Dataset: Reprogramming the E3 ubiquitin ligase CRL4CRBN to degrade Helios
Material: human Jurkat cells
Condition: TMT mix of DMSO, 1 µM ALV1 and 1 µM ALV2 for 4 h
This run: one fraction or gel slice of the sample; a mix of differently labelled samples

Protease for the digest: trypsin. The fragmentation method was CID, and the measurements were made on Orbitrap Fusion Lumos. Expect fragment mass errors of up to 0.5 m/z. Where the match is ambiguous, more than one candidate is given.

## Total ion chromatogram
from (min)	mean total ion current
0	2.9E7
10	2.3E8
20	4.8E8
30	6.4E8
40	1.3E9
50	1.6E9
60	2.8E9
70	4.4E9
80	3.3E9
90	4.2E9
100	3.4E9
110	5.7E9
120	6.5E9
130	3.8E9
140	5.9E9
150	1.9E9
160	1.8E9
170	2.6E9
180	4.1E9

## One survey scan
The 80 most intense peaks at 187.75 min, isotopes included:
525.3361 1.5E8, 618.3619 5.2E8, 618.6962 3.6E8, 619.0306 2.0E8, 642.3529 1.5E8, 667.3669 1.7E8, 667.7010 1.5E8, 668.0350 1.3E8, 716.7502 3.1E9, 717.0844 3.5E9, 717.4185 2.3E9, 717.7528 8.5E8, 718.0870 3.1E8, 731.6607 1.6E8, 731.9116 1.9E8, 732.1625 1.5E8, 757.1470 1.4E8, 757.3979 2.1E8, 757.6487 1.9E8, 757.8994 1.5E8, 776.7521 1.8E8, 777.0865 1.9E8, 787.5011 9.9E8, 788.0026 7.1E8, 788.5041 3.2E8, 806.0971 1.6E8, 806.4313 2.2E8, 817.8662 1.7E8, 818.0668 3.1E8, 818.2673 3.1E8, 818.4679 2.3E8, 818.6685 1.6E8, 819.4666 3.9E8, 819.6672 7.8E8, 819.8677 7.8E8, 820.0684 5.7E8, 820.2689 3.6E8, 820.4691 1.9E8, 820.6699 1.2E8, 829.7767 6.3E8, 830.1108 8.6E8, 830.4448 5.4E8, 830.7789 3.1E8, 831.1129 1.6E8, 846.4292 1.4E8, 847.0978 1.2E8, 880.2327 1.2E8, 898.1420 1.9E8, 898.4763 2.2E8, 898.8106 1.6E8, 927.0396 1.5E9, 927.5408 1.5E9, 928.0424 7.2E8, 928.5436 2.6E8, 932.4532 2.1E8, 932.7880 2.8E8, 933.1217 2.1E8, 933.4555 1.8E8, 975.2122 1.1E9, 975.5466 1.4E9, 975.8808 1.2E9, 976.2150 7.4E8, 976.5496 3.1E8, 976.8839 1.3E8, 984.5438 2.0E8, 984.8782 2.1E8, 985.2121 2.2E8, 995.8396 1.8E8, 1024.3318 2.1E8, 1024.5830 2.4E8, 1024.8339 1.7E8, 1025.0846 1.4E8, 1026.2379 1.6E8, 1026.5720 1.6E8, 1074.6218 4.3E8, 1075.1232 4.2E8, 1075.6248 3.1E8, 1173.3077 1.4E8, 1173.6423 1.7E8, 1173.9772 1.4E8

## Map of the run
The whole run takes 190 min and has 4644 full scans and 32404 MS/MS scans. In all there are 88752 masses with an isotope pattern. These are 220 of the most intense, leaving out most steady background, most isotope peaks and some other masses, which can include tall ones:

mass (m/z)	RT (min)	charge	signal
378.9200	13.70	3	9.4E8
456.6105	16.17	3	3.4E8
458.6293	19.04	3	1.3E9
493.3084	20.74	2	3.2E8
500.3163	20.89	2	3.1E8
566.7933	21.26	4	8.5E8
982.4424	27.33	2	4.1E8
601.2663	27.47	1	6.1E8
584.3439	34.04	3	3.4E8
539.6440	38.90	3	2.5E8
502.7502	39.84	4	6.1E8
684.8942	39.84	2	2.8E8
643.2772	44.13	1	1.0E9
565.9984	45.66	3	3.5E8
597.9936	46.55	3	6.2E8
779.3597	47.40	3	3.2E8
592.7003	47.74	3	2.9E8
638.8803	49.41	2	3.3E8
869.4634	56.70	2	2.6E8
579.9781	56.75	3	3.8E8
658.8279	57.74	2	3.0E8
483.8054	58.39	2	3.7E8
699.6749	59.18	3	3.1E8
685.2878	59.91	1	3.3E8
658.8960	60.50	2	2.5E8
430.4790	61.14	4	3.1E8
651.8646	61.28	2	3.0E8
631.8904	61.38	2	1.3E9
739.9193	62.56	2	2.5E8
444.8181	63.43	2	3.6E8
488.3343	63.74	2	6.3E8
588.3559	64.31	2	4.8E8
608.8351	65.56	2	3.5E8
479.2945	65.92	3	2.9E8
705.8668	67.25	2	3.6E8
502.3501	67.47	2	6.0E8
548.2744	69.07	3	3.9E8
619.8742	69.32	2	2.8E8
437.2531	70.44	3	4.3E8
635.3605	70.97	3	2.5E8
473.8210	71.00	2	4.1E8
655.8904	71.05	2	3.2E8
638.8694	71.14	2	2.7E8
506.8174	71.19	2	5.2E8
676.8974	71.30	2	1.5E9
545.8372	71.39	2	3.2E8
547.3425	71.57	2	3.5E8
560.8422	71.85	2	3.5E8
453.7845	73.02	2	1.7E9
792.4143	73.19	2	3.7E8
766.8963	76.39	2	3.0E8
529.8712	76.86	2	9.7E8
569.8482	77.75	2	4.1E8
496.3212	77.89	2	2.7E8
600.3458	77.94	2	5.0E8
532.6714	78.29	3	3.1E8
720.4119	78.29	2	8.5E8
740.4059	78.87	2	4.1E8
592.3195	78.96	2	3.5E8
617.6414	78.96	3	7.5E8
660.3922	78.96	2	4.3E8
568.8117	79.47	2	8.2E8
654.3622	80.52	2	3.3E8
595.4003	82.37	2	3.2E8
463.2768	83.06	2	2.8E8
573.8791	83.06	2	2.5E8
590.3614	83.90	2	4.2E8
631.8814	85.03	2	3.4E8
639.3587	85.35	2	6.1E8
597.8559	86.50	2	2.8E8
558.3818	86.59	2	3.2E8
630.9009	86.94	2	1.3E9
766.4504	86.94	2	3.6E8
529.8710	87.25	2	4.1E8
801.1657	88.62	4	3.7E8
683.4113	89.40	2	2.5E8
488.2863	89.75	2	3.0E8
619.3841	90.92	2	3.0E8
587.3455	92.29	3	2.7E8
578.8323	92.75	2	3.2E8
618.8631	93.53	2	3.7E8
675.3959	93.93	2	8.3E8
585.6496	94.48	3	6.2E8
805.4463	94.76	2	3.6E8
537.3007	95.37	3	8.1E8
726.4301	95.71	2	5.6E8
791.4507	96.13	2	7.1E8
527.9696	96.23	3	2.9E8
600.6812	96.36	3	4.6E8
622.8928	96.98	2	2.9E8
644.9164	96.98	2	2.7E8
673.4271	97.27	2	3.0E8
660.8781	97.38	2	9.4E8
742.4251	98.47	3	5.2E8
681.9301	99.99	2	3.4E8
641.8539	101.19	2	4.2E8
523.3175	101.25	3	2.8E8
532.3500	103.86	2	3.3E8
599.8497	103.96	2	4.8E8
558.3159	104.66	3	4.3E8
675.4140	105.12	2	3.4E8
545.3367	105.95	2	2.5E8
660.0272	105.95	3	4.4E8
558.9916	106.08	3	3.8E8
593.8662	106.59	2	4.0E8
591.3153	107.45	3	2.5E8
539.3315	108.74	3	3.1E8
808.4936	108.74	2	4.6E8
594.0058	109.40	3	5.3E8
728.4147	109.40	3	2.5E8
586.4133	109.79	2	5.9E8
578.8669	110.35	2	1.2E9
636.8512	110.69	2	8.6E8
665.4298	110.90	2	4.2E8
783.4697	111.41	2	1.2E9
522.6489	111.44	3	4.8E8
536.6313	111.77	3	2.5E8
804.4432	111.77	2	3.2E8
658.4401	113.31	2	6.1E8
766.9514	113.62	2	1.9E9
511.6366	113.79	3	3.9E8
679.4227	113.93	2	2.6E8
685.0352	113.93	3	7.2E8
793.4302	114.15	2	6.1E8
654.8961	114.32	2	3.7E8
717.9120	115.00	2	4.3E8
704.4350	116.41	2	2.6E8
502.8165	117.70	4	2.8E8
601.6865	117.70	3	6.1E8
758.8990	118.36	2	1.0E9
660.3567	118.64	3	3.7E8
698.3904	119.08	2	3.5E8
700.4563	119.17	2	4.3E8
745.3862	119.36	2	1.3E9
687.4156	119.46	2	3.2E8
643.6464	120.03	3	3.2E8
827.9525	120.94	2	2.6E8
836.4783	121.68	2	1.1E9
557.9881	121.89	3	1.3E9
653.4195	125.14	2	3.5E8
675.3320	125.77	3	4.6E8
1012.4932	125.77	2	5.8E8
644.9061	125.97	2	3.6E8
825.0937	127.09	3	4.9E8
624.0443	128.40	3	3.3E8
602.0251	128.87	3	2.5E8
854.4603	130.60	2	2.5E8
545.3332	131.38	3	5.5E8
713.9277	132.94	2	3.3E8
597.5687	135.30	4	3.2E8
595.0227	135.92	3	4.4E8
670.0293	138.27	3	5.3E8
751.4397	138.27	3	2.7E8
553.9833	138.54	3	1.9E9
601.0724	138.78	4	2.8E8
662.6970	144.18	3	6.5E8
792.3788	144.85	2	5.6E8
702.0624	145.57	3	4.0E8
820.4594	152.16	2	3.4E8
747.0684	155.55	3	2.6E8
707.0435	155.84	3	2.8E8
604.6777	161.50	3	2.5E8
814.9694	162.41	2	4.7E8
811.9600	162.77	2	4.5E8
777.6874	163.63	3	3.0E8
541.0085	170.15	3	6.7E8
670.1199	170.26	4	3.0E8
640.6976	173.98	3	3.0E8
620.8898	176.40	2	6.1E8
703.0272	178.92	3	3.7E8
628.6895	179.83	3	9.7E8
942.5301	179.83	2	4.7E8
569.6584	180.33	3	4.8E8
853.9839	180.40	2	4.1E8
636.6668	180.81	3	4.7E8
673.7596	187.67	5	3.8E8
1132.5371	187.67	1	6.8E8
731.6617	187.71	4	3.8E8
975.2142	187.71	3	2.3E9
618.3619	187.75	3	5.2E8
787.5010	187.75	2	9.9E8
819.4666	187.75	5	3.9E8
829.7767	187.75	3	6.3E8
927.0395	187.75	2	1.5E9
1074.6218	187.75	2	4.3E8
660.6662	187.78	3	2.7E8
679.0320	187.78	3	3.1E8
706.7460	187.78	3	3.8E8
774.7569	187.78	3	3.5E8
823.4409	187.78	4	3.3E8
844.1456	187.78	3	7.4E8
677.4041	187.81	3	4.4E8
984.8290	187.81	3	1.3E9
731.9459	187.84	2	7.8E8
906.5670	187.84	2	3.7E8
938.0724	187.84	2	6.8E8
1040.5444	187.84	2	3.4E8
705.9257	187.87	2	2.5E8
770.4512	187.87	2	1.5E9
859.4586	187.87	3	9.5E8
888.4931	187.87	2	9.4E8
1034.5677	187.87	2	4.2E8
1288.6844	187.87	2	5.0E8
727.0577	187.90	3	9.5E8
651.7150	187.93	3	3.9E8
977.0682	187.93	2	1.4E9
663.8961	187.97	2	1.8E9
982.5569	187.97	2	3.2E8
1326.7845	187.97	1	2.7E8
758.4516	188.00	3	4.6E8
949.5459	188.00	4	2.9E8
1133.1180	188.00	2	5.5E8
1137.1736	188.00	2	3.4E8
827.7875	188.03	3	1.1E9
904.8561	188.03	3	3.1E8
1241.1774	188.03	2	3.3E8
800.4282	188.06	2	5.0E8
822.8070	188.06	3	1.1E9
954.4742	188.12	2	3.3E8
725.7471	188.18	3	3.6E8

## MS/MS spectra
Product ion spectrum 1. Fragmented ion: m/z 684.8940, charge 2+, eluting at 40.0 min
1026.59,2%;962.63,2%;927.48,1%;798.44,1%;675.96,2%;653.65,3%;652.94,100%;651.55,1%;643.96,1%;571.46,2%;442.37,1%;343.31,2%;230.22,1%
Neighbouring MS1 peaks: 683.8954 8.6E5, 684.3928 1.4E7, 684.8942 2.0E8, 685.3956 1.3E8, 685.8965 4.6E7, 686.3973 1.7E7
ID: (+229.16)-IVEM(+15.99)STSK(+229.16)
Confidence in the match: probable, 90%
Source protein: Eukaryotic translation initiation factor 5A-1 (EIF5A, P63241) (or a close relative)
Peak labels:
- 343.31: b1
- 442.37: b2
- 571.46: b3
- 798.44: y5
- 927.48: y6
- 1026.59: y7

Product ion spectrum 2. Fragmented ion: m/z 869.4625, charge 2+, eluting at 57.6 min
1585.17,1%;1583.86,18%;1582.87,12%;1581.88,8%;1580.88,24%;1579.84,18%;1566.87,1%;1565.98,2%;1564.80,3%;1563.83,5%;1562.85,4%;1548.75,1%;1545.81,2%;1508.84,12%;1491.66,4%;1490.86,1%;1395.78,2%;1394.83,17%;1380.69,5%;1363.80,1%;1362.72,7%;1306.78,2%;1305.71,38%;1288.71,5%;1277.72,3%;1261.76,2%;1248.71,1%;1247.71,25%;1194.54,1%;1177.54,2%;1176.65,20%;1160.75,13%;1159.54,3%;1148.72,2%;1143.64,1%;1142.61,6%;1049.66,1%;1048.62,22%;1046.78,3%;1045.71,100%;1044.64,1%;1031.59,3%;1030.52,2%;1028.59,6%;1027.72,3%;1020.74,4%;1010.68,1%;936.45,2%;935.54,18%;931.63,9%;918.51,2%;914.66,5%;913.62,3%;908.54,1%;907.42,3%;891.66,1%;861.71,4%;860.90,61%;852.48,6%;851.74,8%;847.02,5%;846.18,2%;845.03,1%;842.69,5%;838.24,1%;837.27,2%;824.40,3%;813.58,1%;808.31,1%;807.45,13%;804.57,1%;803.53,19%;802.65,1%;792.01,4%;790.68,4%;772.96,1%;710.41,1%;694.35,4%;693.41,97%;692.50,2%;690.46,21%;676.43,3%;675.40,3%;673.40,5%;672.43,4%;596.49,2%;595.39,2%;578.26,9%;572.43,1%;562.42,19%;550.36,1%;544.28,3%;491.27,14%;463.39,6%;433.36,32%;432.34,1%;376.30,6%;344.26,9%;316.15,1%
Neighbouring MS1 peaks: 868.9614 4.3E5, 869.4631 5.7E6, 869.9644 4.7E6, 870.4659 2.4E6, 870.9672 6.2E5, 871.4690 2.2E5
ID: (+229.16)-NFSDNQLQEGK(+229.16)
Confidence in the match: secure, 99%
Source protein: Transgelin-2 (TAGLN2, P37802)
Peak labels:
- 344.26: b1
- 376.30: y1
- 433.36: y2
- 463.39: a2
- 491.27: b2
- 562.42: y3
- 578.26: b3
- 672.43: y4-H2O
- 673.40: y4-NH3
- 675.40: b4-H2O
- 676.43: b4-NH3
- 690.46: y4
- 693.41: b4
- 694.35: b4 iso1
- 803.53: y5
- 804.57: y5 iso1
- 807.45: b5
- 808.31: b5 iso1
- 860.90: parent-H2O++
- 907.42: a6
- 913.62: y6-H2O
- 914.66: y6-NH3
- 931.63: y6
- 935.54: b6
- 936.45: b6 iso1
- 1027.72: y7-H2O
- 1028.59: y7-NH3
- 1030.52: b7-H2O
- 1031.59: b7-NH3
- 1045.71: y7
- 1046.78: y7 iso1
- 1048.62: b7
- 1049.66: b7 iso1
- 1142.61: y8-H2O
- 1159.54: b8-NH3
- 1160.75: y8
- 1176.65: b8
- 1177.54: b8 iso1
- 1247.71: y9
- 1248.71: y9 iso1
- 1277.72: a9
- 1288.71: b9-NH3
- 1305.71: b9
- 1306.78: b9 iso1
- 1362.72: b10
- 1363.80: b10 iso1
- 1394.83: y10
- 1395.78: y10 iso1

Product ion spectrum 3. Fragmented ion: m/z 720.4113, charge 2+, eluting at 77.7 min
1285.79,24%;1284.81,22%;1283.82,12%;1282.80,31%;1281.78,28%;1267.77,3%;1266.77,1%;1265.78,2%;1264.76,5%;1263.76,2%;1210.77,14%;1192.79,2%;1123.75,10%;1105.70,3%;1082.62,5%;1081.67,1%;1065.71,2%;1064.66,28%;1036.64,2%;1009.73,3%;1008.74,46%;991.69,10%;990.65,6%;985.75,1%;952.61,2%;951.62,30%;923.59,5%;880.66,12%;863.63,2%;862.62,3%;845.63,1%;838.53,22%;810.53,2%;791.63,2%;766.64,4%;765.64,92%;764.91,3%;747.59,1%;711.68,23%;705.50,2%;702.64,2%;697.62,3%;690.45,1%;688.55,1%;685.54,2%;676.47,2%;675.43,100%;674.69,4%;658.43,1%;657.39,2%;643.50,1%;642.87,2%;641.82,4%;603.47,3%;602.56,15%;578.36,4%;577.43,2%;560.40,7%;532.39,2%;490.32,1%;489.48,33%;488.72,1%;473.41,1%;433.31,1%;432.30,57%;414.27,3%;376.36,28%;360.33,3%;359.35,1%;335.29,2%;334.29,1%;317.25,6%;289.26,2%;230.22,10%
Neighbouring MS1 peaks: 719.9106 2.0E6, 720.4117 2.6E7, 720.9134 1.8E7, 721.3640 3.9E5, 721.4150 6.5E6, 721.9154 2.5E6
ID: (+229.16)-SDQDYILK(+229.16)
Confidence in the match: secure, 99%
Source protein: Proliferation-associated protein 2G4 (PA2G4, Q9UQ80)
Peak labels:
- 289.26: a1
- 317.25: b1
- 376.36: y1
- 414.27: b2-H2O
- 432.30: b2
- 433.31: b2 iso1
- 489.48: y2
- 490.32: y2 iso1
- 560.40: b3
- 602.56: y3
- 603.47: y3 iso1
- 675.43: b4
- 676.47: b4 iso1
- 711.68: parent-H2O++
- 765.64: y4
- 766.64: y4 iso1
- 810.53: a5
- 838.53: b5
- 862.62: y5-H2O
- 880.66: y5
- 923.59: a6
- 951.62: b6
- 952.61: b6 iso1
- 990.65: y6-H2O
- 991.69: y6-NH3
- 1008.74: y6
- 1009.73: y6 iso1
- 1064.66: b7
- 1065.71: b7 iso1
- 1105.70: y7-H2O
- 1123.75: y7

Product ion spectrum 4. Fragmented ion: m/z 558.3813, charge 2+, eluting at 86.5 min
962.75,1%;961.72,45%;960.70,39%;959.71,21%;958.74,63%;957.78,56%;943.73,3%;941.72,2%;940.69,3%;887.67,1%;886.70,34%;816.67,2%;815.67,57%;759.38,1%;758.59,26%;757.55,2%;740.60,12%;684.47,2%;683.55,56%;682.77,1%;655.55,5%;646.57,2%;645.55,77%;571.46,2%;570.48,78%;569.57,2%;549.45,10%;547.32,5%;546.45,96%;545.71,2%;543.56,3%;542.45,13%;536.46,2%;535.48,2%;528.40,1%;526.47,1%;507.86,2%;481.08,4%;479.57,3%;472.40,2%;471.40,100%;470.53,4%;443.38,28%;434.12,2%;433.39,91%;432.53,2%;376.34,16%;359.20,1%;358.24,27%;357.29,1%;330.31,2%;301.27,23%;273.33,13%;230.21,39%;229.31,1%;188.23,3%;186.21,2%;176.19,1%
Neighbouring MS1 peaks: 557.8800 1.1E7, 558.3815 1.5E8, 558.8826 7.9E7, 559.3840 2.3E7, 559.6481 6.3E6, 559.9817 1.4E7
ID: (+229.16)-AGLVIGK(+229.16)
Confidence in the match: secure, 99%
Source protein: Far upstream element-binding protein 1 (FUBP1, Q96AE4) (or a close relative)
Peak labels:
- 273.33: a1
- 301.27: b1
- 358.24: b2
- 359.20: b2 iso1
- 376.34: y1
- 433.39: y2
- 443.38: a3
- 471.40: b3
- 472.40: b3 iso1
- 542.45: a4
- 546.45: y3
- 547.32: y3 iso1
- 549.45: parent-H2O++
- 570.48: b4
- 571.46: b4 iso1
- 645.55: y4
- 646.57: y4 iso1
- 655.55: a5
- 683.55: b5
- 684.47: b5 iso1
- 740.60: b6
- 758.59: y5
- 815.67: y6
- 816.67: y6 iso1

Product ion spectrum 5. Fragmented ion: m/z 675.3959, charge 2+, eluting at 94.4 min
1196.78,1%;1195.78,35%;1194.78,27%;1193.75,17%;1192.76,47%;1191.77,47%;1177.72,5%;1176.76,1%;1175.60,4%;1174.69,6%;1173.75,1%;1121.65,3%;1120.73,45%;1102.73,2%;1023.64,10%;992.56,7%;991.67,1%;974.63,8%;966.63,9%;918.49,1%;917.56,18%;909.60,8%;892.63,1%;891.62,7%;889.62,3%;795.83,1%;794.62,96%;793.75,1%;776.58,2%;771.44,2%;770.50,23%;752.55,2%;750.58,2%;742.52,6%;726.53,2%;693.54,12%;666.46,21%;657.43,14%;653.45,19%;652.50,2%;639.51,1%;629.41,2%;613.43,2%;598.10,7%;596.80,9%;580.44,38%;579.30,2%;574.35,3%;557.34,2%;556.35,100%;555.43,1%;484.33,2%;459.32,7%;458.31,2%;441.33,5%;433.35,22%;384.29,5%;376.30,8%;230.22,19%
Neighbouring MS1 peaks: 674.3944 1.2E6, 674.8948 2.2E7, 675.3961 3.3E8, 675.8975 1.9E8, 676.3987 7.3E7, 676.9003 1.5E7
ID: (+229.16)-PGGDTIFGK(+229.16)
Confidence in the match: secure, 99%
Source protein: Adenosine 5'-monophosphoramidase HINT1 (HINT1, P49773)
Peak labels:
- 376.30: y1
- 384.29: b2
- 433.35: y2
- 441.33: b3
- 556.35: b4
- 557.34: b4 iso1
- 580.44: y3
- 629.41: a5
- 657.43: b5
- 666.46: parent-H2O++
- 693.54: y4
- 742.52: a6
- 770.50: b6
- 771.44: b6 iso1
- 776.58: y5-H2O
- 794.62: y5
- 889.62: a7
- 891.62: y6-H2O
- 909.60: y6
- 917.56: b7
- 918.49: b7 iso1
- 966.63: y7
- 974.63: b8
- 1023.64: y8

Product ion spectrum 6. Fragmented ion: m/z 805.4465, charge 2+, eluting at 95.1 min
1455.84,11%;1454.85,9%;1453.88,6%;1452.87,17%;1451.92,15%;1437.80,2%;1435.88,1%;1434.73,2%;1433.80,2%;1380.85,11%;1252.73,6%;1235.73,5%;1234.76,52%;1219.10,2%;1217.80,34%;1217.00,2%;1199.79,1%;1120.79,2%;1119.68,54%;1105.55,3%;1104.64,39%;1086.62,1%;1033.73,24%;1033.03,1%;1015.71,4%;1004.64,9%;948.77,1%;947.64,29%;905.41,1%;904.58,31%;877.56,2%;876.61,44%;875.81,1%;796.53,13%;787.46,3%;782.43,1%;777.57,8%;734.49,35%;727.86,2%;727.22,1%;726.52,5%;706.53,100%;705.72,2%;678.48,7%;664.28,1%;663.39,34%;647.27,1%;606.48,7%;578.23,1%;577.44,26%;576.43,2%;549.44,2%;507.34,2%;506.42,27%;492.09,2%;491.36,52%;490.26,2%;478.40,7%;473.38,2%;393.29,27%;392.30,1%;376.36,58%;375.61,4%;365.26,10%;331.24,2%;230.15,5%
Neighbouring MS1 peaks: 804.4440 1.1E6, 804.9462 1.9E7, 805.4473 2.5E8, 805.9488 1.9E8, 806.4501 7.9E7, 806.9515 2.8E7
ID: (+229.16)-YLAEVAAGDDK(+229.16)
Confidence in the match: secure, 99%
Source protein: 14-3-3 protein zeta/delta (YWHAZ, P63104)
Peak labels:
- 365.26: a1
- 376.36: y1
- 393.29: b1
- 478.40: a2
- 491.36: y2
- 506.42: b2
- 507.34: b2 iso1
- 577.44: b3
- 606.48: y3
- 663.39: y4
- 664.28: y4 iso1
- 678.48: a4
- 706.53: b4
- 734.49: y5
- 777.57: a5
- 796.53: parent-H2O++
- 876.61: b6
- 877.56: b6 iso1
- 904.58: y7
- 905.41: y7 iso1
- 947.64: b7
- 948.77: b7 iso1
- 1004.64: b8
- 1015.71: y8-H2O
- 1033.73: y8
- 1104.64: y9
- 1105.55: y9 iso1
- 1119.68: b9
- 1120.79: b9 iso1
- 1217.80: y10
- 1234.76: b10
- 1235.73: b10 iso1

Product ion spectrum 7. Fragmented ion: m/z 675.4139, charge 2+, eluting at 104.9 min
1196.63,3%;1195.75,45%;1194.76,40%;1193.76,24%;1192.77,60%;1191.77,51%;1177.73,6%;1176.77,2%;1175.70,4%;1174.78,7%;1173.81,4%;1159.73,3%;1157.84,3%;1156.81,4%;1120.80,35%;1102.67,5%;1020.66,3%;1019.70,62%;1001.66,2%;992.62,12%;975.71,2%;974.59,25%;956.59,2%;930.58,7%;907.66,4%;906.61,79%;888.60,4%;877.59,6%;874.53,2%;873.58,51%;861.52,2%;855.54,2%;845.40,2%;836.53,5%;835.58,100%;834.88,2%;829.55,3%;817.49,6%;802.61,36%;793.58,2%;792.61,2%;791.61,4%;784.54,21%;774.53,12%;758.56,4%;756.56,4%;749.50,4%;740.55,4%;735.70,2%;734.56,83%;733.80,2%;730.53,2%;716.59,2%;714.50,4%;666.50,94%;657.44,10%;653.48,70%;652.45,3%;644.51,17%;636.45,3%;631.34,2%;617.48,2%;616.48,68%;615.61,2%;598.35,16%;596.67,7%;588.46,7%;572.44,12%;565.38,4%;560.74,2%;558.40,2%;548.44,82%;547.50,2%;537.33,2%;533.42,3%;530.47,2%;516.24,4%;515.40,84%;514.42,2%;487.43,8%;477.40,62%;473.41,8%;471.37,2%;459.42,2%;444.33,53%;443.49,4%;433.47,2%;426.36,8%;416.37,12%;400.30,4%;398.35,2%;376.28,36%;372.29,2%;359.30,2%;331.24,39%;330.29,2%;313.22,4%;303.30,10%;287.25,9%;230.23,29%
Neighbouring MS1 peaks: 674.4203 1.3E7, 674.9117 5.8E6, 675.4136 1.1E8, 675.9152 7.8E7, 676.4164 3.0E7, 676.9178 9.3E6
ID: (+229.16)-TLATWATK(+229.16)
Confidence in the match: secure, 99%
Source protein: Importin subunit beta-1 (KPNB1, Q14974)
Peak labels:
- 303.30: a1
- 331.24: b1
- 376.28: y1
- 416.37: a2
- 426.36: b2-H2O
- 444.33: b2
- 459.42: y2-H2O
- 477.40: y2
- 487.43: a3
- 515.40: b3
- 516.24: b3 iso1
- 548.44: y3
- 588.46: a4
- 598.35: b4-H2O
- 616.48: b4
- 617.48: b4 iso1
- 666.50: parent-H2O++
- 716.59: y4-H2O
- 734.56: y4
- 735.70: y4 iso1
- 774.53: a5
- 784.54: b5-H2O
- 802.61: b5
- 817.49: y5-H2O
- 835.58: y5
- 836.53: y5 iso1
- 855.54: b6-H2O
- 873.58: b6
- 874.53: b6 iso1
- 888.60: y6-H2O
- 906.61: y6
- 907.66: y6 iso1
- 956.59: b7-H2O
- 974.59: b7
- 975.71: b7 iso1
- 1001.66: y7-H2O
- 1019.70: y7
- 1020.66: y7 iso1

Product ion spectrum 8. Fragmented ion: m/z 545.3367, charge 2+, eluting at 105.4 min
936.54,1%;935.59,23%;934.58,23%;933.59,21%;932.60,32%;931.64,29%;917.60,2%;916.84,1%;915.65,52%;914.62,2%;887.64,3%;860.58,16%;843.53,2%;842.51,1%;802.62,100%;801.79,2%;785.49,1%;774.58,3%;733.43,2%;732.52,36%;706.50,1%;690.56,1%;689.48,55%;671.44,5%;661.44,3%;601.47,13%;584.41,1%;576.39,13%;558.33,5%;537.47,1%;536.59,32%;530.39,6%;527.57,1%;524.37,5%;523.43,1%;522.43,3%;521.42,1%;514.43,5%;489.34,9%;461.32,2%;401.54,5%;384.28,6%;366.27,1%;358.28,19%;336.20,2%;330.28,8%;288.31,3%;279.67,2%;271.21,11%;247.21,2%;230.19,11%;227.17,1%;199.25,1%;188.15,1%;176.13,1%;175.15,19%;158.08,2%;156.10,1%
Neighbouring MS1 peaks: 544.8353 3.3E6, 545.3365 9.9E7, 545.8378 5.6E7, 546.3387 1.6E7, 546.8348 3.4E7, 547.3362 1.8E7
ID: (+229.16)-QMSLLLR
Confidence in the match: secure, 99%
Source protein: ATP synthase F(1) complex subunit alpha, mitochondrial (ATP5F1A, P25705)
Peak labels:
- 175.15: y1
- 271.21: y2-NH3
- 288.31: y2
- 330.28: a1
- 358.28: b1
- 384.28: y3-NH3
- 401.54: y3
- 489.34: b2
- 514.43: y4
- 536.59: parent-H2O++
- 558.33: b3-H2O
- 576.39: b3
- 601.47: y5
- 661.44: a4
- 671.44: b4-H2O
- 689.48: b4
- 690.56: b4 iso1
- 732.52: y6
- 733.43: y6 iso1
- 774.58: a5
- 802.62: b5
- 887.64: a6
- 915.65: b6
- 916.84: b6 iso1

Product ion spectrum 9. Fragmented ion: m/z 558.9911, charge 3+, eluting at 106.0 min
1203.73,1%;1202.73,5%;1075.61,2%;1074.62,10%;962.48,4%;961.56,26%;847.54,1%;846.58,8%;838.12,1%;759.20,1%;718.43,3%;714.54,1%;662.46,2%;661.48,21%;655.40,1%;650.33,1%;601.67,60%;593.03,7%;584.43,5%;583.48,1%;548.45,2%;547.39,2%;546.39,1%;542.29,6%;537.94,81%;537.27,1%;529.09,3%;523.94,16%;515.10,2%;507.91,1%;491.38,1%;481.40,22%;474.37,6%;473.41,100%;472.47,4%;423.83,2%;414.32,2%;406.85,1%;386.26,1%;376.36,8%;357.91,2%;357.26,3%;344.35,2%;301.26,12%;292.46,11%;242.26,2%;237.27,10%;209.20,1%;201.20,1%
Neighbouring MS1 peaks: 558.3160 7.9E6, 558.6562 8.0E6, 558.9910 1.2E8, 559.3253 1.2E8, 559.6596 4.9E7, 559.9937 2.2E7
ID: (+229.16)-NFGIGQDIQPK(+229.16)
Confidence in the match: secure, 99%
Source protein: Large ribosomal subunit protein eL8 (RPL7A, P62424)
Peak labels:
- 237.27: y2++
- 292.46: y3-H2O++
- 301.26: y3++
- 357.91: y4++
- 376.36: y1
- 423.83: b6++
- 472.47: b7-H2O++
- 473.41: y2
- 481.40: b7++
- 491.38: b2
- 529.09: b8-H2O++
- 537.94: b8++
- 601.67: b9++ or y3
- 661.48: b4
- 662.46: b4 iso1
- 718.43: b5
- 846.58: b6
- 847.54: b6 iso1
- 961.56: b7
- 962.48: b7 iso1
- 1074.62: b8
- 1075.61: b8 iso1
- 1202.73: b9
- 1203.73: b9 iso1

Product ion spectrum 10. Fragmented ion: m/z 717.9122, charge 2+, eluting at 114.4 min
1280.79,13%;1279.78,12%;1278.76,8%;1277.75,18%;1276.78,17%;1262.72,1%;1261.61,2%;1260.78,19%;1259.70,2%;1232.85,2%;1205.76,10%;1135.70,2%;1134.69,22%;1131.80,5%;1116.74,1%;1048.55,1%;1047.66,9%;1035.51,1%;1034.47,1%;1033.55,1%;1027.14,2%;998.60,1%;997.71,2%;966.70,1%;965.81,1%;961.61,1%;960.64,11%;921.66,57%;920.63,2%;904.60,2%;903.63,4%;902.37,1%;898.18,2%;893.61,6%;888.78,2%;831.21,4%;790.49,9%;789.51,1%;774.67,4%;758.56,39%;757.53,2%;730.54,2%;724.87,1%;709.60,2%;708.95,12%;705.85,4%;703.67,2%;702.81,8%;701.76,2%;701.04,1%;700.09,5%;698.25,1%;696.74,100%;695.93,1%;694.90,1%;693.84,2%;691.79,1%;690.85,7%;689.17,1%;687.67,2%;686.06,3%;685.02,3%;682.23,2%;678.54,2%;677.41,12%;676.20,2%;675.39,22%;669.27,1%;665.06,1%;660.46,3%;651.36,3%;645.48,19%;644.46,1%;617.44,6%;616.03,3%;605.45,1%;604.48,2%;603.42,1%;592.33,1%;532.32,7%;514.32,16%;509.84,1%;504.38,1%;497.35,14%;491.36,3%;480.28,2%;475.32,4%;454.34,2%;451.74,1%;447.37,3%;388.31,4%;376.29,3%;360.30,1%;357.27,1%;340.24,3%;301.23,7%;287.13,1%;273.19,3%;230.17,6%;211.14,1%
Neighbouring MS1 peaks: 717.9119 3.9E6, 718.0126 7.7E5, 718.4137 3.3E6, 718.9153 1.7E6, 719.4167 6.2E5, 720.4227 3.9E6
ID: (+229.16)-ASSGLLYPLER
Confidence in the match: secure, 99%
Source protein: FACT complex subunit SSRP1 (SSRP1, Q08945)
Peak labels:
- 273.19: a1
- 301.23: b1
- 388.31: b2
- 447.37: a3
- 475.32: b3
- 497.35: y4-NH3
- 514.32: y4 or b4-H2O
- 532.32: b4
- 617.44: a5
- 645.48: b5
- 660.46: y5-NH3
- 677.41: y5
- 678.54: y5 iso1
- 708.95: parent-H2O++
- 758.56: b6
- 790.49: y6
- 893.61: a7
- 921.66: b7
- 960.64: y8
- 961.61: y8 iso1
- 1047.66: y9
- 1048.55: y9 iso1
- 1131.80: b9
- 1134.69: y10
- 1135.70: y10 iso1
- 1260.78: b10
- 1261.61: b10 iso1

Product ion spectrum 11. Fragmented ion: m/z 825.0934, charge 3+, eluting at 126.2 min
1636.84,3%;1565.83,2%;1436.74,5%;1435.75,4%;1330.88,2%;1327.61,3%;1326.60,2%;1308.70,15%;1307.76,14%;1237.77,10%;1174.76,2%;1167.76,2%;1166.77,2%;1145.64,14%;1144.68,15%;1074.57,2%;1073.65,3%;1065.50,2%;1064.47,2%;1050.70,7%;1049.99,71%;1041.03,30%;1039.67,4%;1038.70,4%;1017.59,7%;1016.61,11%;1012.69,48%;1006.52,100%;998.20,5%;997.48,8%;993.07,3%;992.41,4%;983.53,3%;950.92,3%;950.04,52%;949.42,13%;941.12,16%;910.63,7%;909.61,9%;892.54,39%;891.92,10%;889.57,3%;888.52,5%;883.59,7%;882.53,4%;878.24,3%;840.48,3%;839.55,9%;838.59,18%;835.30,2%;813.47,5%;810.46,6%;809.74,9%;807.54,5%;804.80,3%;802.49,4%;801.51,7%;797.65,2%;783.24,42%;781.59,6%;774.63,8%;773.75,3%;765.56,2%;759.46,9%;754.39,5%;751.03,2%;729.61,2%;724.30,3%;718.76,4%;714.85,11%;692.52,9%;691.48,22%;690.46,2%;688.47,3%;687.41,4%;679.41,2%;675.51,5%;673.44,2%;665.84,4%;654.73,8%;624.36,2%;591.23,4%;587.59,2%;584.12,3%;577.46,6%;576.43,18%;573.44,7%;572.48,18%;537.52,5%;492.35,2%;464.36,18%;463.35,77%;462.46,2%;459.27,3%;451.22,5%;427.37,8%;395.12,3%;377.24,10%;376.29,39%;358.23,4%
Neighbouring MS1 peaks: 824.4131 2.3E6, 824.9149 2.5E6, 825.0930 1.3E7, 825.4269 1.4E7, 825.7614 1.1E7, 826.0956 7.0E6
ID: (+229.16)-QTIDNSQGAYQEAFDISK(+229.16)
Confidence in the match: secure, 99%
Source protein: 14-3-3 protein theta (YWHAQ, P27348)
Peak labels:
- 358.23: b1
- 376.29: y1
- 377.24: y1 iso1
- 459.27: b2
- 463.35: y2
- 464.36: y2 iso1
- 572.48: b3
- 573.44: b3 iso1
- 576.43: y3
- 577.46: y3 iso1
- 687.41: b4
- 691.48: y4
- 692.52: y4 iso1
- 729.61: y11++
- 783.24: b12++
- 801.51: b5
- 802.49: b5 iso1
- 809.74: b13-H2O++
- 838.59: y5
- 839.55: y5 iso1
- 888.52: b6
- 889.57: b6 iso1
- 891.92: b14++
- 909.61: y6
- 949.42: b15++
- 1016.61: b7
- 1017.59: b7 iso1
- 1038.70: y7
- 1049.99: b17++
- 1073.65: b8
- 1074.57: b8 iso1
- 1144.68: b9
- 1145.64: b9 iso1
- 1166.77: y8
- 1307.76: b10
- 1435.75: b11

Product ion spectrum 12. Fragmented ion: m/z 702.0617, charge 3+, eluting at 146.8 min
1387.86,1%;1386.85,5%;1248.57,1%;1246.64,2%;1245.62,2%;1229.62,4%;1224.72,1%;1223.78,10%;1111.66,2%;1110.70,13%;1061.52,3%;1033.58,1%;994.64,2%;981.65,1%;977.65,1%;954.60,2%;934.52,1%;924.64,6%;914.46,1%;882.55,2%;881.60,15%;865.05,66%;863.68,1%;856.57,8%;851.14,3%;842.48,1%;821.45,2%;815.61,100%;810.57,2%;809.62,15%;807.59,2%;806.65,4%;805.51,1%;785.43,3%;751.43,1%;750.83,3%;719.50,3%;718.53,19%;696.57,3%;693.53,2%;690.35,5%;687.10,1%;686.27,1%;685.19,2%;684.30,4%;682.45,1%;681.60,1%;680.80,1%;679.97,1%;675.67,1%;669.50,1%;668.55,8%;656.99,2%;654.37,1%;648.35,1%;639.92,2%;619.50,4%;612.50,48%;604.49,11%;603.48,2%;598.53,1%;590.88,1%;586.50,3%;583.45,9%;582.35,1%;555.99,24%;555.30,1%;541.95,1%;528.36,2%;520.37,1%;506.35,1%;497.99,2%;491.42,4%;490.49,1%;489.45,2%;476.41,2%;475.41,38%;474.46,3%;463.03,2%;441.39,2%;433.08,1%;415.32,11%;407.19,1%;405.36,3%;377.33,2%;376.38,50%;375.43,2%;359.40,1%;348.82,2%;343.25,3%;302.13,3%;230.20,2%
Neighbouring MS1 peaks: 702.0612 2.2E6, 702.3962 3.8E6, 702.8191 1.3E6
ID: (+229.16)-GQPAIIDGELYNEVK(+229.16)
Confidence in the match: secure, 99%
Source protein: Nuclear migration protein nudC (NUDC, Q9Y266)
Peak labels:
- 376.38: y1
- 377.33: y1 iso1
- 415.32: b2
- 441.39: y5++
- 475.41: y2
- 476.41: y2 iso1
- 491.42: b8++
- 497.99: y6++
- 555.99: b9++
- 583.45: b4
- 586.50: y3-H2O
- 603.48: b10-H2O++
- 604.49: y3
- 612.50: b10++
- 668.55: a5
- 696.57: b5
- 718.53: y4
- 719.50: y4 iso1
- 806.65: b13-H2O++
- 809.62: b6
- 810.57: b6 iso1
- 815.61: b13++
- 865.05: b14++
- 881.60: y5
- 882.55: y5 iso1
- 924.64: b7
- 994.64: y6
- 1110.70: b9
- 1111.66: b9 iso1
- 1223.78: b10
- 1224.72: b10 iso1
- 1386.85: b11
- 1387.86: b11 iso1

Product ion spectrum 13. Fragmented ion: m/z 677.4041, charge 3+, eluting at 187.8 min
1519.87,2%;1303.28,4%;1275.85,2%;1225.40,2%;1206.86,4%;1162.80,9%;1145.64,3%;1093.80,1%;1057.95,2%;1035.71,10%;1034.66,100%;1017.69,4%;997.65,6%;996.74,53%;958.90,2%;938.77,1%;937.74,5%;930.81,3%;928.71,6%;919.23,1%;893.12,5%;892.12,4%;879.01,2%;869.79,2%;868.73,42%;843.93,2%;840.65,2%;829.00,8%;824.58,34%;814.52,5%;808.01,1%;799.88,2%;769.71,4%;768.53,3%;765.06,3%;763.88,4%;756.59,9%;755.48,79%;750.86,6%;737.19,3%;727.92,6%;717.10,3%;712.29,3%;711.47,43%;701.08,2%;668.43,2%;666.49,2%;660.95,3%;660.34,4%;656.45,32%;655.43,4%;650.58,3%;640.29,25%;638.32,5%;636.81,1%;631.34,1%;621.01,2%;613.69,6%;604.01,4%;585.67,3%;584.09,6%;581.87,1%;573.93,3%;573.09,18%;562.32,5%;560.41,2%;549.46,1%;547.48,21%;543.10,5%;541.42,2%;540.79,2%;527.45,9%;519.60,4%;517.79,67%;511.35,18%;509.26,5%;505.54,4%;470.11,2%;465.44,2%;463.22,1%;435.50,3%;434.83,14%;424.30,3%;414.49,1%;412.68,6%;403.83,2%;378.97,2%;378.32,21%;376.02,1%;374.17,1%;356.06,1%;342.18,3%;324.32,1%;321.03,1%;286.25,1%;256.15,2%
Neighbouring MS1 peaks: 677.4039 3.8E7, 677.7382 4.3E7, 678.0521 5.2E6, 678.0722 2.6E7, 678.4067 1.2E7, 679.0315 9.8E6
ID: (+229.16)-ALIEVLQPLIAEHQAR
Confidence in the match: secure, 99%
Source protein: Tryptophan--tRNA ligase, cytoplasmic (WARS1, P23381)
Peak labels:
- 378.32: b5++
- 434.83: b6++
- 511.35: y4
- 517.79: y9++
- 527.45: b3
- 547.48: b8++
- 573.09: y10-H2O++
- 604.01: b9++
- 640.29: y5
- 656.45: b4
- 711.47: y6
- 712.29: y6 iso1
- 755.48: b5
- 756.59: b5 iso1
- 824.58: y7
- 829.00: b13++
- 868.73: b6
- 869.79: b6 iso1
- 893.12: b14++
- 928.71: b15++
- 937.74: y8
- 938.77: y8 iso1
- 996.74: b7
- 997.65: b7 iso1
- 1034.66: y9
- 1035.71: y9 iso1
- 1093.80: b8
- 1145.64: y10-NH3
- 1162.80: y10
- 1206.86: b9
- 1275.85: y11

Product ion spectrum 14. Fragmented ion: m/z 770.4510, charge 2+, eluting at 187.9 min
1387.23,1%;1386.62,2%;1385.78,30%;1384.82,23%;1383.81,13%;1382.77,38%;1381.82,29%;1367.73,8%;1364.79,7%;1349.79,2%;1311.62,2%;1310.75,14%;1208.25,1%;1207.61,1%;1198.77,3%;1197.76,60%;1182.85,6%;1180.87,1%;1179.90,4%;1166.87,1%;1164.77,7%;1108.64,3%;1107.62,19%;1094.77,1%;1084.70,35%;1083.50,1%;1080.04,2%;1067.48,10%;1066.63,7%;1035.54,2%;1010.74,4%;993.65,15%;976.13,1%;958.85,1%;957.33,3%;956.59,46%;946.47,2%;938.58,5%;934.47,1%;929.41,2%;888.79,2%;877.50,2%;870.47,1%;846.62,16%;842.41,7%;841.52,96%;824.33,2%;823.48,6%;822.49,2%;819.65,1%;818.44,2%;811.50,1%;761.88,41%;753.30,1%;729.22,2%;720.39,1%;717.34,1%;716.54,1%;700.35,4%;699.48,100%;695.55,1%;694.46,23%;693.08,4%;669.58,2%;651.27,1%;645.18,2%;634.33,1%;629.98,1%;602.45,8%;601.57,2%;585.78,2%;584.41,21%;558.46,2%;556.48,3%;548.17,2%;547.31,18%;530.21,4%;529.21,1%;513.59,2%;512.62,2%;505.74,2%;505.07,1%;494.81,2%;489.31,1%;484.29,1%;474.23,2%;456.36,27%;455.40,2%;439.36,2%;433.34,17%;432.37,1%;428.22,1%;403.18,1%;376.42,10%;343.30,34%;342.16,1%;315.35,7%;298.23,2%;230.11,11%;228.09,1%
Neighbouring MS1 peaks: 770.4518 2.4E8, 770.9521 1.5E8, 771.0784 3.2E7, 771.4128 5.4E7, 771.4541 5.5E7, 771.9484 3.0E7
ID: (+229.16)-LLQDFFNGK(+229.16)
Confidence in the match: secure, 99%
Source protein: Heat shock cognate 71 kDa protein (HSPA8, P11142) (or a close relative)
Peak labels:
- 315.35: a1
- 343.30: b1
- 376.42: y1
- 433.34: y2
- 456.36: b2
- 547.31: y3
- 548.17: y3 iso1
- 556.48: a3
- 584.41: b3
- 694.46: y4
- 695.55: y4 iso1
- 699.48: b4
- 700.35: b4 iso1
- 761.88: parent-H2O++
- 823.48: y5-H2O
- 824.33: y5-H2O iso1
- 841.52: y5
- 842.41: y5 iso1
- 846.62: b5
- 938.58: y6-H2O
- 956.59: y6
- 993.65: b6
- 1066.63: y7-H2O
- 1084.70: y7
- 1107.62: b7
- 1108.64: b7 iso1
- 1164.77: b8
- 1197.76: y8
- 1198.77: y8 iso1

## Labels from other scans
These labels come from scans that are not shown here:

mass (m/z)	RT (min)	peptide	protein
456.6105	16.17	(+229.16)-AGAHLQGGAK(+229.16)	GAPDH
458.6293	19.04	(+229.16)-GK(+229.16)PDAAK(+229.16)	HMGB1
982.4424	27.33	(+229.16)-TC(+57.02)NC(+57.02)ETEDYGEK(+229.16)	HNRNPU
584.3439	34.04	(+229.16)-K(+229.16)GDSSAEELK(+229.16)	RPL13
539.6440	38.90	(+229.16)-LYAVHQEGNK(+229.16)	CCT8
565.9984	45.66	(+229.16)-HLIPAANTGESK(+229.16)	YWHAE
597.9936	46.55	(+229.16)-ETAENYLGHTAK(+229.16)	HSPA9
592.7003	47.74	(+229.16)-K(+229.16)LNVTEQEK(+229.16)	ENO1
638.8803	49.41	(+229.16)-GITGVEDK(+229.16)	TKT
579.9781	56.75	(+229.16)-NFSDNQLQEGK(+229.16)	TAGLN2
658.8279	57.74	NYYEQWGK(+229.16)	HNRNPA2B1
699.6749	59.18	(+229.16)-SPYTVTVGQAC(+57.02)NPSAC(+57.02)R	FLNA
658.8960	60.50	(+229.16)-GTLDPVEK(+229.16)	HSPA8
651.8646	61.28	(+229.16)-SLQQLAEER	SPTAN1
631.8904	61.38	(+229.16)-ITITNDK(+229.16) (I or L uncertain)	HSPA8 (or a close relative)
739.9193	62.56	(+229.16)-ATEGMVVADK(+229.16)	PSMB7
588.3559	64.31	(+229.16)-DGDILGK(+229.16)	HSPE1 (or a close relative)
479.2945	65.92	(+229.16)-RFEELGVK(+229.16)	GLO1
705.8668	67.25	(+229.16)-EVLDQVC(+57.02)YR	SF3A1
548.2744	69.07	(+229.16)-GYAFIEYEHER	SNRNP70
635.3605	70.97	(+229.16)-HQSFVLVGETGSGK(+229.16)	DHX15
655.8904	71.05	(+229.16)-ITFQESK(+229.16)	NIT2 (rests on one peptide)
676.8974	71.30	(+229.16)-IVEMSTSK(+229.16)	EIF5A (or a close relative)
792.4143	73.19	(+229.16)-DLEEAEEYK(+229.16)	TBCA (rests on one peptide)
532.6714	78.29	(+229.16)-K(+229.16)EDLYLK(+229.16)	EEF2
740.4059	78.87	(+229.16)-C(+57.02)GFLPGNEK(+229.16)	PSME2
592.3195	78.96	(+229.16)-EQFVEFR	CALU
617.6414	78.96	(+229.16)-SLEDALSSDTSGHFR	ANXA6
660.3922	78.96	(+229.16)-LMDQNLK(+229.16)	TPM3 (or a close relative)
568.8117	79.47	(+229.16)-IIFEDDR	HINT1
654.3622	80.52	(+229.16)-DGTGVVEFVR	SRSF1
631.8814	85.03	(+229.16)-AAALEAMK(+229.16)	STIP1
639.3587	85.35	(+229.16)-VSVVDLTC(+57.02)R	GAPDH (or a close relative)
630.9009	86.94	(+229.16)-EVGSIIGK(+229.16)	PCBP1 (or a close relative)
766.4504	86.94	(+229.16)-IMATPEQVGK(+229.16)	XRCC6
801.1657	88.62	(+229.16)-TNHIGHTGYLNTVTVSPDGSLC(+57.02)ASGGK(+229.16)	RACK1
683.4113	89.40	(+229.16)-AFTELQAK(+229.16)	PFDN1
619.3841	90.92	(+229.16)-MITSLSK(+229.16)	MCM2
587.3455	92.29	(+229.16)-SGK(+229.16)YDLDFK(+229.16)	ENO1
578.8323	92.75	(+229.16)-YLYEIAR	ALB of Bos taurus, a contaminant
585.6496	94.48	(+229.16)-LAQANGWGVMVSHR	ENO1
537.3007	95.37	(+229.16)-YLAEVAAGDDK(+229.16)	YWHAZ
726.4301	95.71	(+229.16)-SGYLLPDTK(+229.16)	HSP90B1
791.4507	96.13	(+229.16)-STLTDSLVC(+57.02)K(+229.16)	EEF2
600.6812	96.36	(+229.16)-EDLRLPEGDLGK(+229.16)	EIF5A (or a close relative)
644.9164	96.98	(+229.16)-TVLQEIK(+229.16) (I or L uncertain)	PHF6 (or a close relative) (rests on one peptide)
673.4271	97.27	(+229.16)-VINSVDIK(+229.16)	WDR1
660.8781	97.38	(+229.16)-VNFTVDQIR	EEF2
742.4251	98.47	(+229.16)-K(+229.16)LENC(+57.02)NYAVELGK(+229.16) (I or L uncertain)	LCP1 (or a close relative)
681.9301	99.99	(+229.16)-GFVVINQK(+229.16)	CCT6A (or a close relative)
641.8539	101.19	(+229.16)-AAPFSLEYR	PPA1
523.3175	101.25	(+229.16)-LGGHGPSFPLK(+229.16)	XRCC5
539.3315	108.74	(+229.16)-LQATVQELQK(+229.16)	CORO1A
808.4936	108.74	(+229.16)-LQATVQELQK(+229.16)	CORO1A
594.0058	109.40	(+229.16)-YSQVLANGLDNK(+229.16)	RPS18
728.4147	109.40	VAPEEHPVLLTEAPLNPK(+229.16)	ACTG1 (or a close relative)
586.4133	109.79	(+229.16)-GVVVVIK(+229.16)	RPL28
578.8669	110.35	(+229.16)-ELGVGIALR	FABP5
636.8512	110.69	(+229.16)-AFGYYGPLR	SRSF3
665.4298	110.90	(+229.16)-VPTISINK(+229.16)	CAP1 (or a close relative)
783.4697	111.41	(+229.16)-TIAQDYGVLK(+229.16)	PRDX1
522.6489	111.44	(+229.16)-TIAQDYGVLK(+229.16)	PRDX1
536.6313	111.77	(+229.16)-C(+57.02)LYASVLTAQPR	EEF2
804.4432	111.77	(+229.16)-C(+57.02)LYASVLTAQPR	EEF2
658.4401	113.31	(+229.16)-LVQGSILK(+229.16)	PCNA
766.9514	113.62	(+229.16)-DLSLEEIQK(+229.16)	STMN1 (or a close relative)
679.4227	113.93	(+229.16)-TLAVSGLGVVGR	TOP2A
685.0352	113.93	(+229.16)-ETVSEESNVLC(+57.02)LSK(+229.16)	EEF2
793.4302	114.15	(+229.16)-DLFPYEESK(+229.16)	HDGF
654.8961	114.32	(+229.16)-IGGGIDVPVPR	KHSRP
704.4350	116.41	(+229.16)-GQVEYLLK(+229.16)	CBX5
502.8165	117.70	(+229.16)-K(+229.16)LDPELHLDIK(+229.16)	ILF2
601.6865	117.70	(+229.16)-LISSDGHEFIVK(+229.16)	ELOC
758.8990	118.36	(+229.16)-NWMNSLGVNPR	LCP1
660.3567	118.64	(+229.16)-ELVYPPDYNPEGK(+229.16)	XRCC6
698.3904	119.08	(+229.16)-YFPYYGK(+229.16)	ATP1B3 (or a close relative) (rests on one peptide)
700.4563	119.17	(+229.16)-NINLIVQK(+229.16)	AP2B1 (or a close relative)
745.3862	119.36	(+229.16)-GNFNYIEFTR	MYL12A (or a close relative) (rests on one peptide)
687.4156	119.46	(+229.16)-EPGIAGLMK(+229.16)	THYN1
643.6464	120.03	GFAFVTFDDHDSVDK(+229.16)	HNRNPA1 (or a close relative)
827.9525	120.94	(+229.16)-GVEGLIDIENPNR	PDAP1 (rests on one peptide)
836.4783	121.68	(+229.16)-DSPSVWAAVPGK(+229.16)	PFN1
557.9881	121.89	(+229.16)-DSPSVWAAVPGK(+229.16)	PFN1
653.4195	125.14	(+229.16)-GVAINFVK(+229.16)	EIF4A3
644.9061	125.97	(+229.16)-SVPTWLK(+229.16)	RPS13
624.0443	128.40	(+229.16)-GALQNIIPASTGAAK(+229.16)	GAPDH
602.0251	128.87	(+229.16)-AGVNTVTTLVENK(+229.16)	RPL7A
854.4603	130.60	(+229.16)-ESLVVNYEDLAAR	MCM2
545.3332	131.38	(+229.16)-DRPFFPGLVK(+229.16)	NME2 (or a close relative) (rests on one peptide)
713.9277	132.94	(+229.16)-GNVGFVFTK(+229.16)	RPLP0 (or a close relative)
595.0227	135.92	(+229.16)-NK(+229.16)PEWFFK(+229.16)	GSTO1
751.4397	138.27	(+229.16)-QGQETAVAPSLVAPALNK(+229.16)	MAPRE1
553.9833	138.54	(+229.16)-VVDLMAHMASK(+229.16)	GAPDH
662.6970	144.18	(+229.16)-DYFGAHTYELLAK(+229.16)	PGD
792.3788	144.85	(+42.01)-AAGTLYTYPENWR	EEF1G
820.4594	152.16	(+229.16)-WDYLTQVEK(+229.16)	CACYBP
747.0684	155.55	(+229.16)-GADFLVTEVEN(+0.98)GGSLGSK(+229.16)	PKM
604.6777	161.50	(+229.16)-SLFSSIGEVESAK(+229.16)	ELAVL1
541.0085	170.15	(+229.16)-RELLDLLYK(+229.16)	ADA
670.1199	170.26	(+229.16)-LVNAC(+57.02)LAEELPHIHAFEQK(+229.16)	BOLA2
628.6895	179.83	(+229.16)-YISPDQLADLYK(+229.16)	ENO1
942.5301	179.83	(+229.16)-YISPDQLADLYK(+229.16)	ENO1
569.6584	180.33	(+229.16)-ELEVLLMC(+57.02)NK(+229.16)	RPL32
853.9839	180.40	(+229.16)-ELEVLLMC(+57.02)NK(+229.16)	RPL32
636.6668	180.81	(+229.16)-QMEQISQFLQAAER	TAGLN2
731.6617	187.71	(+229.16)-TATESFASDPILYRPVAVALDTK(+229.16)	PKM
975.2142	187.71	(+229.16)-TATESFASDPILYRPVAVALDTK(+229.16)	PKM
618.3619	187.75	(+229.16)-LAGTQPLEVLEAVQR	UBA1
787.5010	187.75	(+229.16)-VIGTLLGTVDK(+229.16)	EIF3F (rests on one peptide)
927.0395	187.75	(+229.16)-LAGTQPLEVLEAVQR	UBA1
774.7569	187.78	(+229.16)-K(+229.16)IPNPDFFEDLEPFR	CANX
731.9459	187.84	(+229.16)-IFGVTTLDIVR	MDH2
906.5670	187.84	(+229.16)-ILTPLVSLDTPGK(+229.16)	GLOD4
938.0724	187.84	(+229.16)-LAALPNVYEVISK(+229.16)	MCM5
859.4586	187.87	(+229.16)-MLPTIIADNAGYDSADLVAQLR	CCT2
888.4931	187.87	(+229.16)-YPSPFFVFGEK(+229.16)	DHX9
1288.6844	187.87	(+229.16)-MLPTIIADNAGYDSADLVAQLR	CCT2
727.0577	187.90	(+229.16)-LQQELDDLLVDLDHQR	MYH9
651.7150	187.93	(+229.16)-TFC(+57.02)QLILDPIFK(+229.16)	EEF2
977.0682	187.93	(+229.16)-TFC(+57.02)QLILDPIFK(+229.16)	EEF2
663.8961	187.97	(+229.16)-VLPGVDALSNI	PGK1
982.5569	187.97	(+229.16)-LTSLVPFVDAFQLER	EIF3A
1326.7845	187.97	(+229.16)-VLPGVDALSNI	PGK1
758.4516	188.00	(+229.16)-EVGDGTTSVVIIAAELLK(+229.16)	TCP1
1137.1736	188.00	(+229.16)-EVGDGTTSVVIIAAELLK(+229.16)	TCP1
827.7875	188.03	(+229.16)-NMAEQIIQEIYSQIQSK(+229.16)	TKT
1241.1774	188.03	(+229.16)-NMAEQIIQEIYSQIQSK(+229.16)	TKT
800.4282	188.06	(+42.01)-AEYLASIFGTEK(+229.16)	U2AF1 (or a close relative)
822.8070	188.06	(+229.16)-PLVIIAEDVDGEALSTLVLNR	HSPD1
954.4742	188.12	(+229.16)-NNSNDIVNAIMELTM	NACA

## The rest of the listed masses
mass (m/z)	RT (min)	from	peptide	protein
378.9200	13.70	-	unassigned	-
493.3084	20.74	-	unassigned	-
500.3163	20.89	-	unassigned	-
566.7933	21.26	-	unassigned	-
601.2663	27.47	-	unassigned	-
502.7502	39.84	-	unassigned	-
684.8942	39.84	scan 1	(+229.16)-IVEM(+15.99)STSK(+229.16)	EIF5A (or a close relative)
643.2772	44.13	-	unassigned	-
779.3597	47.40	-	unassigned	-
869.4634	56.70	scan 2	(+229.16)-NFSDNQLQEGK(+229.16)	TAGLN2
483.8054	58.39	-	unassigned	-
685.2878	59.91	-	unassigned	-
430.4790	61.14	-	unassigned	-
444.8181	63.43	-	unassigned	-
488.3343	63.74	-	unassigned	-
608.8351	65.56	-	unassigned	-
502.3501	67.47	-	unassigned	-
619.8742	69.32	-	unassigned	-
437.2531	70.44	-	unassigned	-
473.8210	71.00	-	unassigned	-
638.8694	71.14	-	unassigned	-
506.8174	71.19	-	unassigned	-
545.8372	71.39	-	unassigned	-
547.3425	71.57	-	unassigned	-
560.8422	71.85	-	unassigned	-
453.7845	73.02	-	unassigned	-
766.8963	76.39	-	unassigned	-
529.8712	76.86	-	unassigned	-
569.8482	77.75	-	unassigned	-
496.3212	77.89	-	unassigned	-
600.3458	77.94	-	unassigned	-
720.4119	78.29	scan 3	(+229.16)-SDQDYILK(+229.16)	PA2G4
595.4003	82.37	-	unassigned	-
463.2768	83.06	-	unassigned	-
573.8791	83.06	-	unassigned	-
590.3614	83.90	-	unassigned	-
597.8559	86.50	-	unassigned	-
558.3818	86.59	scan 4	(+229.16)-AGLVIGK(+229.16)	FUBP1 (or a close relative)
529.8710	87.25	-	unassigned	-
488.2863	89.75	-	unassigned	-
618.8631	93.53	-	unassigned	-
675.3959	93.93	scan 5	(+229.16)-PGGDTIFGK(+229.16)	HINT1
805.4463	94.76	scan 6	(+229.16)-YLAEVAAGDDK(+229.16)	YWHAZ
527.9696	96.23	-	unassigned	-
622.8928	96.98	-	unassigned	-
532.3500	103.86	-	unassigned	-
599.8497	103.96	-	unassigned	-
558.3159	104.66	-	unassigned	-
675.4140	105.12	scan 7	(+229.16)-TLATWATK(+229.16)	KPNB1
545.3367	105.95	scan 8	(+229.16)-QMSLLLR	ATP5F1A
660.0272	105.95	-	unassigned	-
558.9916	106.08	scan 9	(+229.16)-NFGIGQDIQPK(+229.16)	RPL7A
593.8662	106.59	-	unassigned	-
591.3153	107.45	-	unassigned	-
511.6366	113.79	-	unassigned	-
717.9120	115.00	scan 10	(+229.16)-ASSGLLYPLER	SSRP1
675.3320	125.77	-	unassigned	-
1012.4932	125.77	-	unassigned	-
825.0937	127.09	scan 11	(+229.16)-QTIDNSQGAYQEAFDISK(+229.16)	YWHAQ
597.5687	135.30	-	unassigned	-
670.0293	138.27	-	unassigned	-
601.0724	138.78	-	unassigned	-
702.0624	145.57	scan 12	(+229.16)-GQPAIIDGELYNEVK(+229.16)	NUDC
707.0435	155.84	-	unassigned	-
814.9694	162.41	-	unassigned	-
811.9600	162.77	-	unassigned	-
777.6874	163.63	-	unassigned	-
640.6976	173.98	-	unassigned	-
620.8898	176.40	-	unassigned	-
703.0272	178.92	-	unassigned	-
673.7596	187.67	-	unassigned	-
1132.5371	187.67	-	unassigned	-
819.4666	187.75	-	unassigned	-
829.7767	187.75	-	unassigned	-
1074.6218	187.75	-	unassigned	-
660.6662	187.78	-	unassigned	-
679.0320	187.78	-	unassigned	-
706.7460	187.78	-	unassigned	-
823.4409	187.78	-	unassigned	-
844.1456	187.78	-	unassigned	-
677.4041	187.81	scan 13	(+229.16)-ALIEVLQPLIAEHQAR	WARS1
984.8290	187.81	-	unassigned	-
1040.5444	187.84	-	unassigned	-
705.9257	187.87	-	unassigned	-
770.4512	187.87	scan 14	(+229.16)-LLQDFFNGK(+229.16)	HSPA8 (or a close relative)
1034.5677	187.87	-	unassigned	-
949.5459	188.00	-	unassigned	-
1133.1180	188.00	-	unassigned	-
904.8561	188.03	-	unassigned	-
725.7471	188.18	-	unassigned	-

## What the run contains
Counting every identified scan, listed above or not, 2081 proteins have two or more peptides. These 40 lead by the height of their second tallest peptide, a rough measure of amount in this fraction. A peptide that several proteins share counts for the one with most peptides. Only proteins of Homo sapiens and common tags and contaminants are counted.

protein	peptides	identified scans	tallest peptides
Heat shock cognate 71 kDa protein (HSPA8, P11142)	30	53	1.5E9 1.3E9 1.1E9
60 kDa heat shock protein, mitochondrial (HSPD1, P10809)	17	27	3.1E9 1.1E9 1.0E9
Elongation factor 2 (EEF2, P13639)	20	62	1.4E9 9.4E8 7.2E8
Adenosine 5'-monophosphoramidase HINT1 (HINT1, P49773)	4	10	8.3E8 8.2E8 2.2E7
Glyceraldehyde-3-phosphate dehydrogenase (GAPDH, P04406)	17	89	1.9E9 6.1E8 3.4E8
Plastin-2 (LCP1, P13796)	21	61	1.0E9 5.2E8 7.5E7
Alpha-enolase (ENO1, P06733)	15	48	6.2E8 4.7E8 2.9E8
Eukaryotic translation initiation factor 5A-1 (EIF5A, P63241) (or a close relative)	7	43	1.5E9 4.6E8 1.7E7
Myosin-9 (MYH9, P35579)	20	27	9.5E8 4.6E8 1.6E7
Heterogeneous nuclear ribonucleoprotein U (HNRNPU, Q00839)	10	45	7.2E8 4.1E8 1.8E7
Transgelin-2 (TAGLN2, P37802)	5	40	4.7E8 3.8E8 3.0E6
AP-2 complex subunit beta (AP2B1, P63010)	4	6	4.3E8 3.7E8 3.3E6
X-ray repair cross-complementing protein 6 (XRCC6, P12956)	8	35	3.7E8 3.6E8 2.0E8
Small ribosomal subunit protein uS15 (RPS13, P62277)	2	5	3.6E8 3.5E8
Transketolase (TKT, P29401)	13	21	3.3E8 3.3E8 2.3E7
Pyruvate kinase PKM (PKM, P14618)	20	58	3.8E8 2.6E8 1.7E8
Albumin (ALB, P02769, Bos taurus), a common contaminant	9	13	3.2E8 2.6E8 1.4E7
DNA topoisomerase 2-alpha (TOP2A, P11388)	10	11	7.6E8 2.6E8 4.6E7
Actin, cytoplasmic 2 (ACTG1, P63261)	21	106	4.8E9 2.5E8 4.9E7
DNA replication licensing factor MCM2 (MCM2, P49736)	6	17	3.0E8 2.5E8 2.1E8
Large ribosomal subunit protein eL8 (RPL7A, P62424)	3	7	3.8E8 2.5E8 1.3E6
T-complex protein 1 subunit beta (CCT2, P78371)	10	36	9.5E8 2.4E8 1.9E7
Glutathione S-transferase omega-1 (GSTO1, P78417)	3	6	4.4E8 2.3E8 4.5E7
Filamin-A (FLNA, P21333)	18	27	3.1E8 2.2E8 2.2E8
Probable ATP-dependent RNA helicase DDX5 (DDX5, P17844)	11	14	4.1E8 2.2E8 9.7E6
T-complex protein 1 subunit theta (CCT8, P50990)	11	14	2.5E8 2.1E8 3.0E7
Elongation factor 1-gamma (EEF1G, P26641)	9	11	5.6E8 2.0E8 9.9E6
Transferrin receptor protein 1 (TFRC, P02786)	8	9	2.1E8 2.0E8 4.8E7
T-complex protein 1 subunit alpha (TCP1, P17987)	12	37	3.4E8 1.9E8 1.8E8
Endoplasmin (HSP90B1, P14625)	8	34	5.6E8 1.8E8 1.6E7
Inorganic pyrophosphatase (PPA1, Q15181)	11	20	4.2E8 1.7E8 2.8E7
Heat shock protein HSP 90-alpha (HSP90AA1, P07900)	13	18	3.1E8 1.6E8 4.0E7
Spectrin alpha chain, non-erythrocytic 1 (SPTAN1, Q13813)	11	15	3.0E8 1.6E8 7.3E7
Large ribosomal subunit protein eL28 (RPL28, P46779)	2	12	5.9E8 1.6E8
Large ribosomal subunit protein eL36 (RPL36, Q9Y3U8)	2	9	2.1E8 1.6E8
Ubiquitin-like modifier-activating enzyme 1 (UBA1, P22314)	6	8	1.5E9 1.6E8 2.0E6
DnaJ homolog subfamily C member 9 (DNAJC9, Q8WXX5)	2	2	1.7E8 1.6E8
Elongin-C (ELOC, Q15369)	2	4	6.1E8 1.5E8
TIP41-like protein (TIPRL, O75663)	2	4	2.2E8 1.5E8
C-1-tetrahydrofolate synthase, cytoplasmic (MTHFD1, P11586)	11	27	2.2E8 1.4E8 1.0E8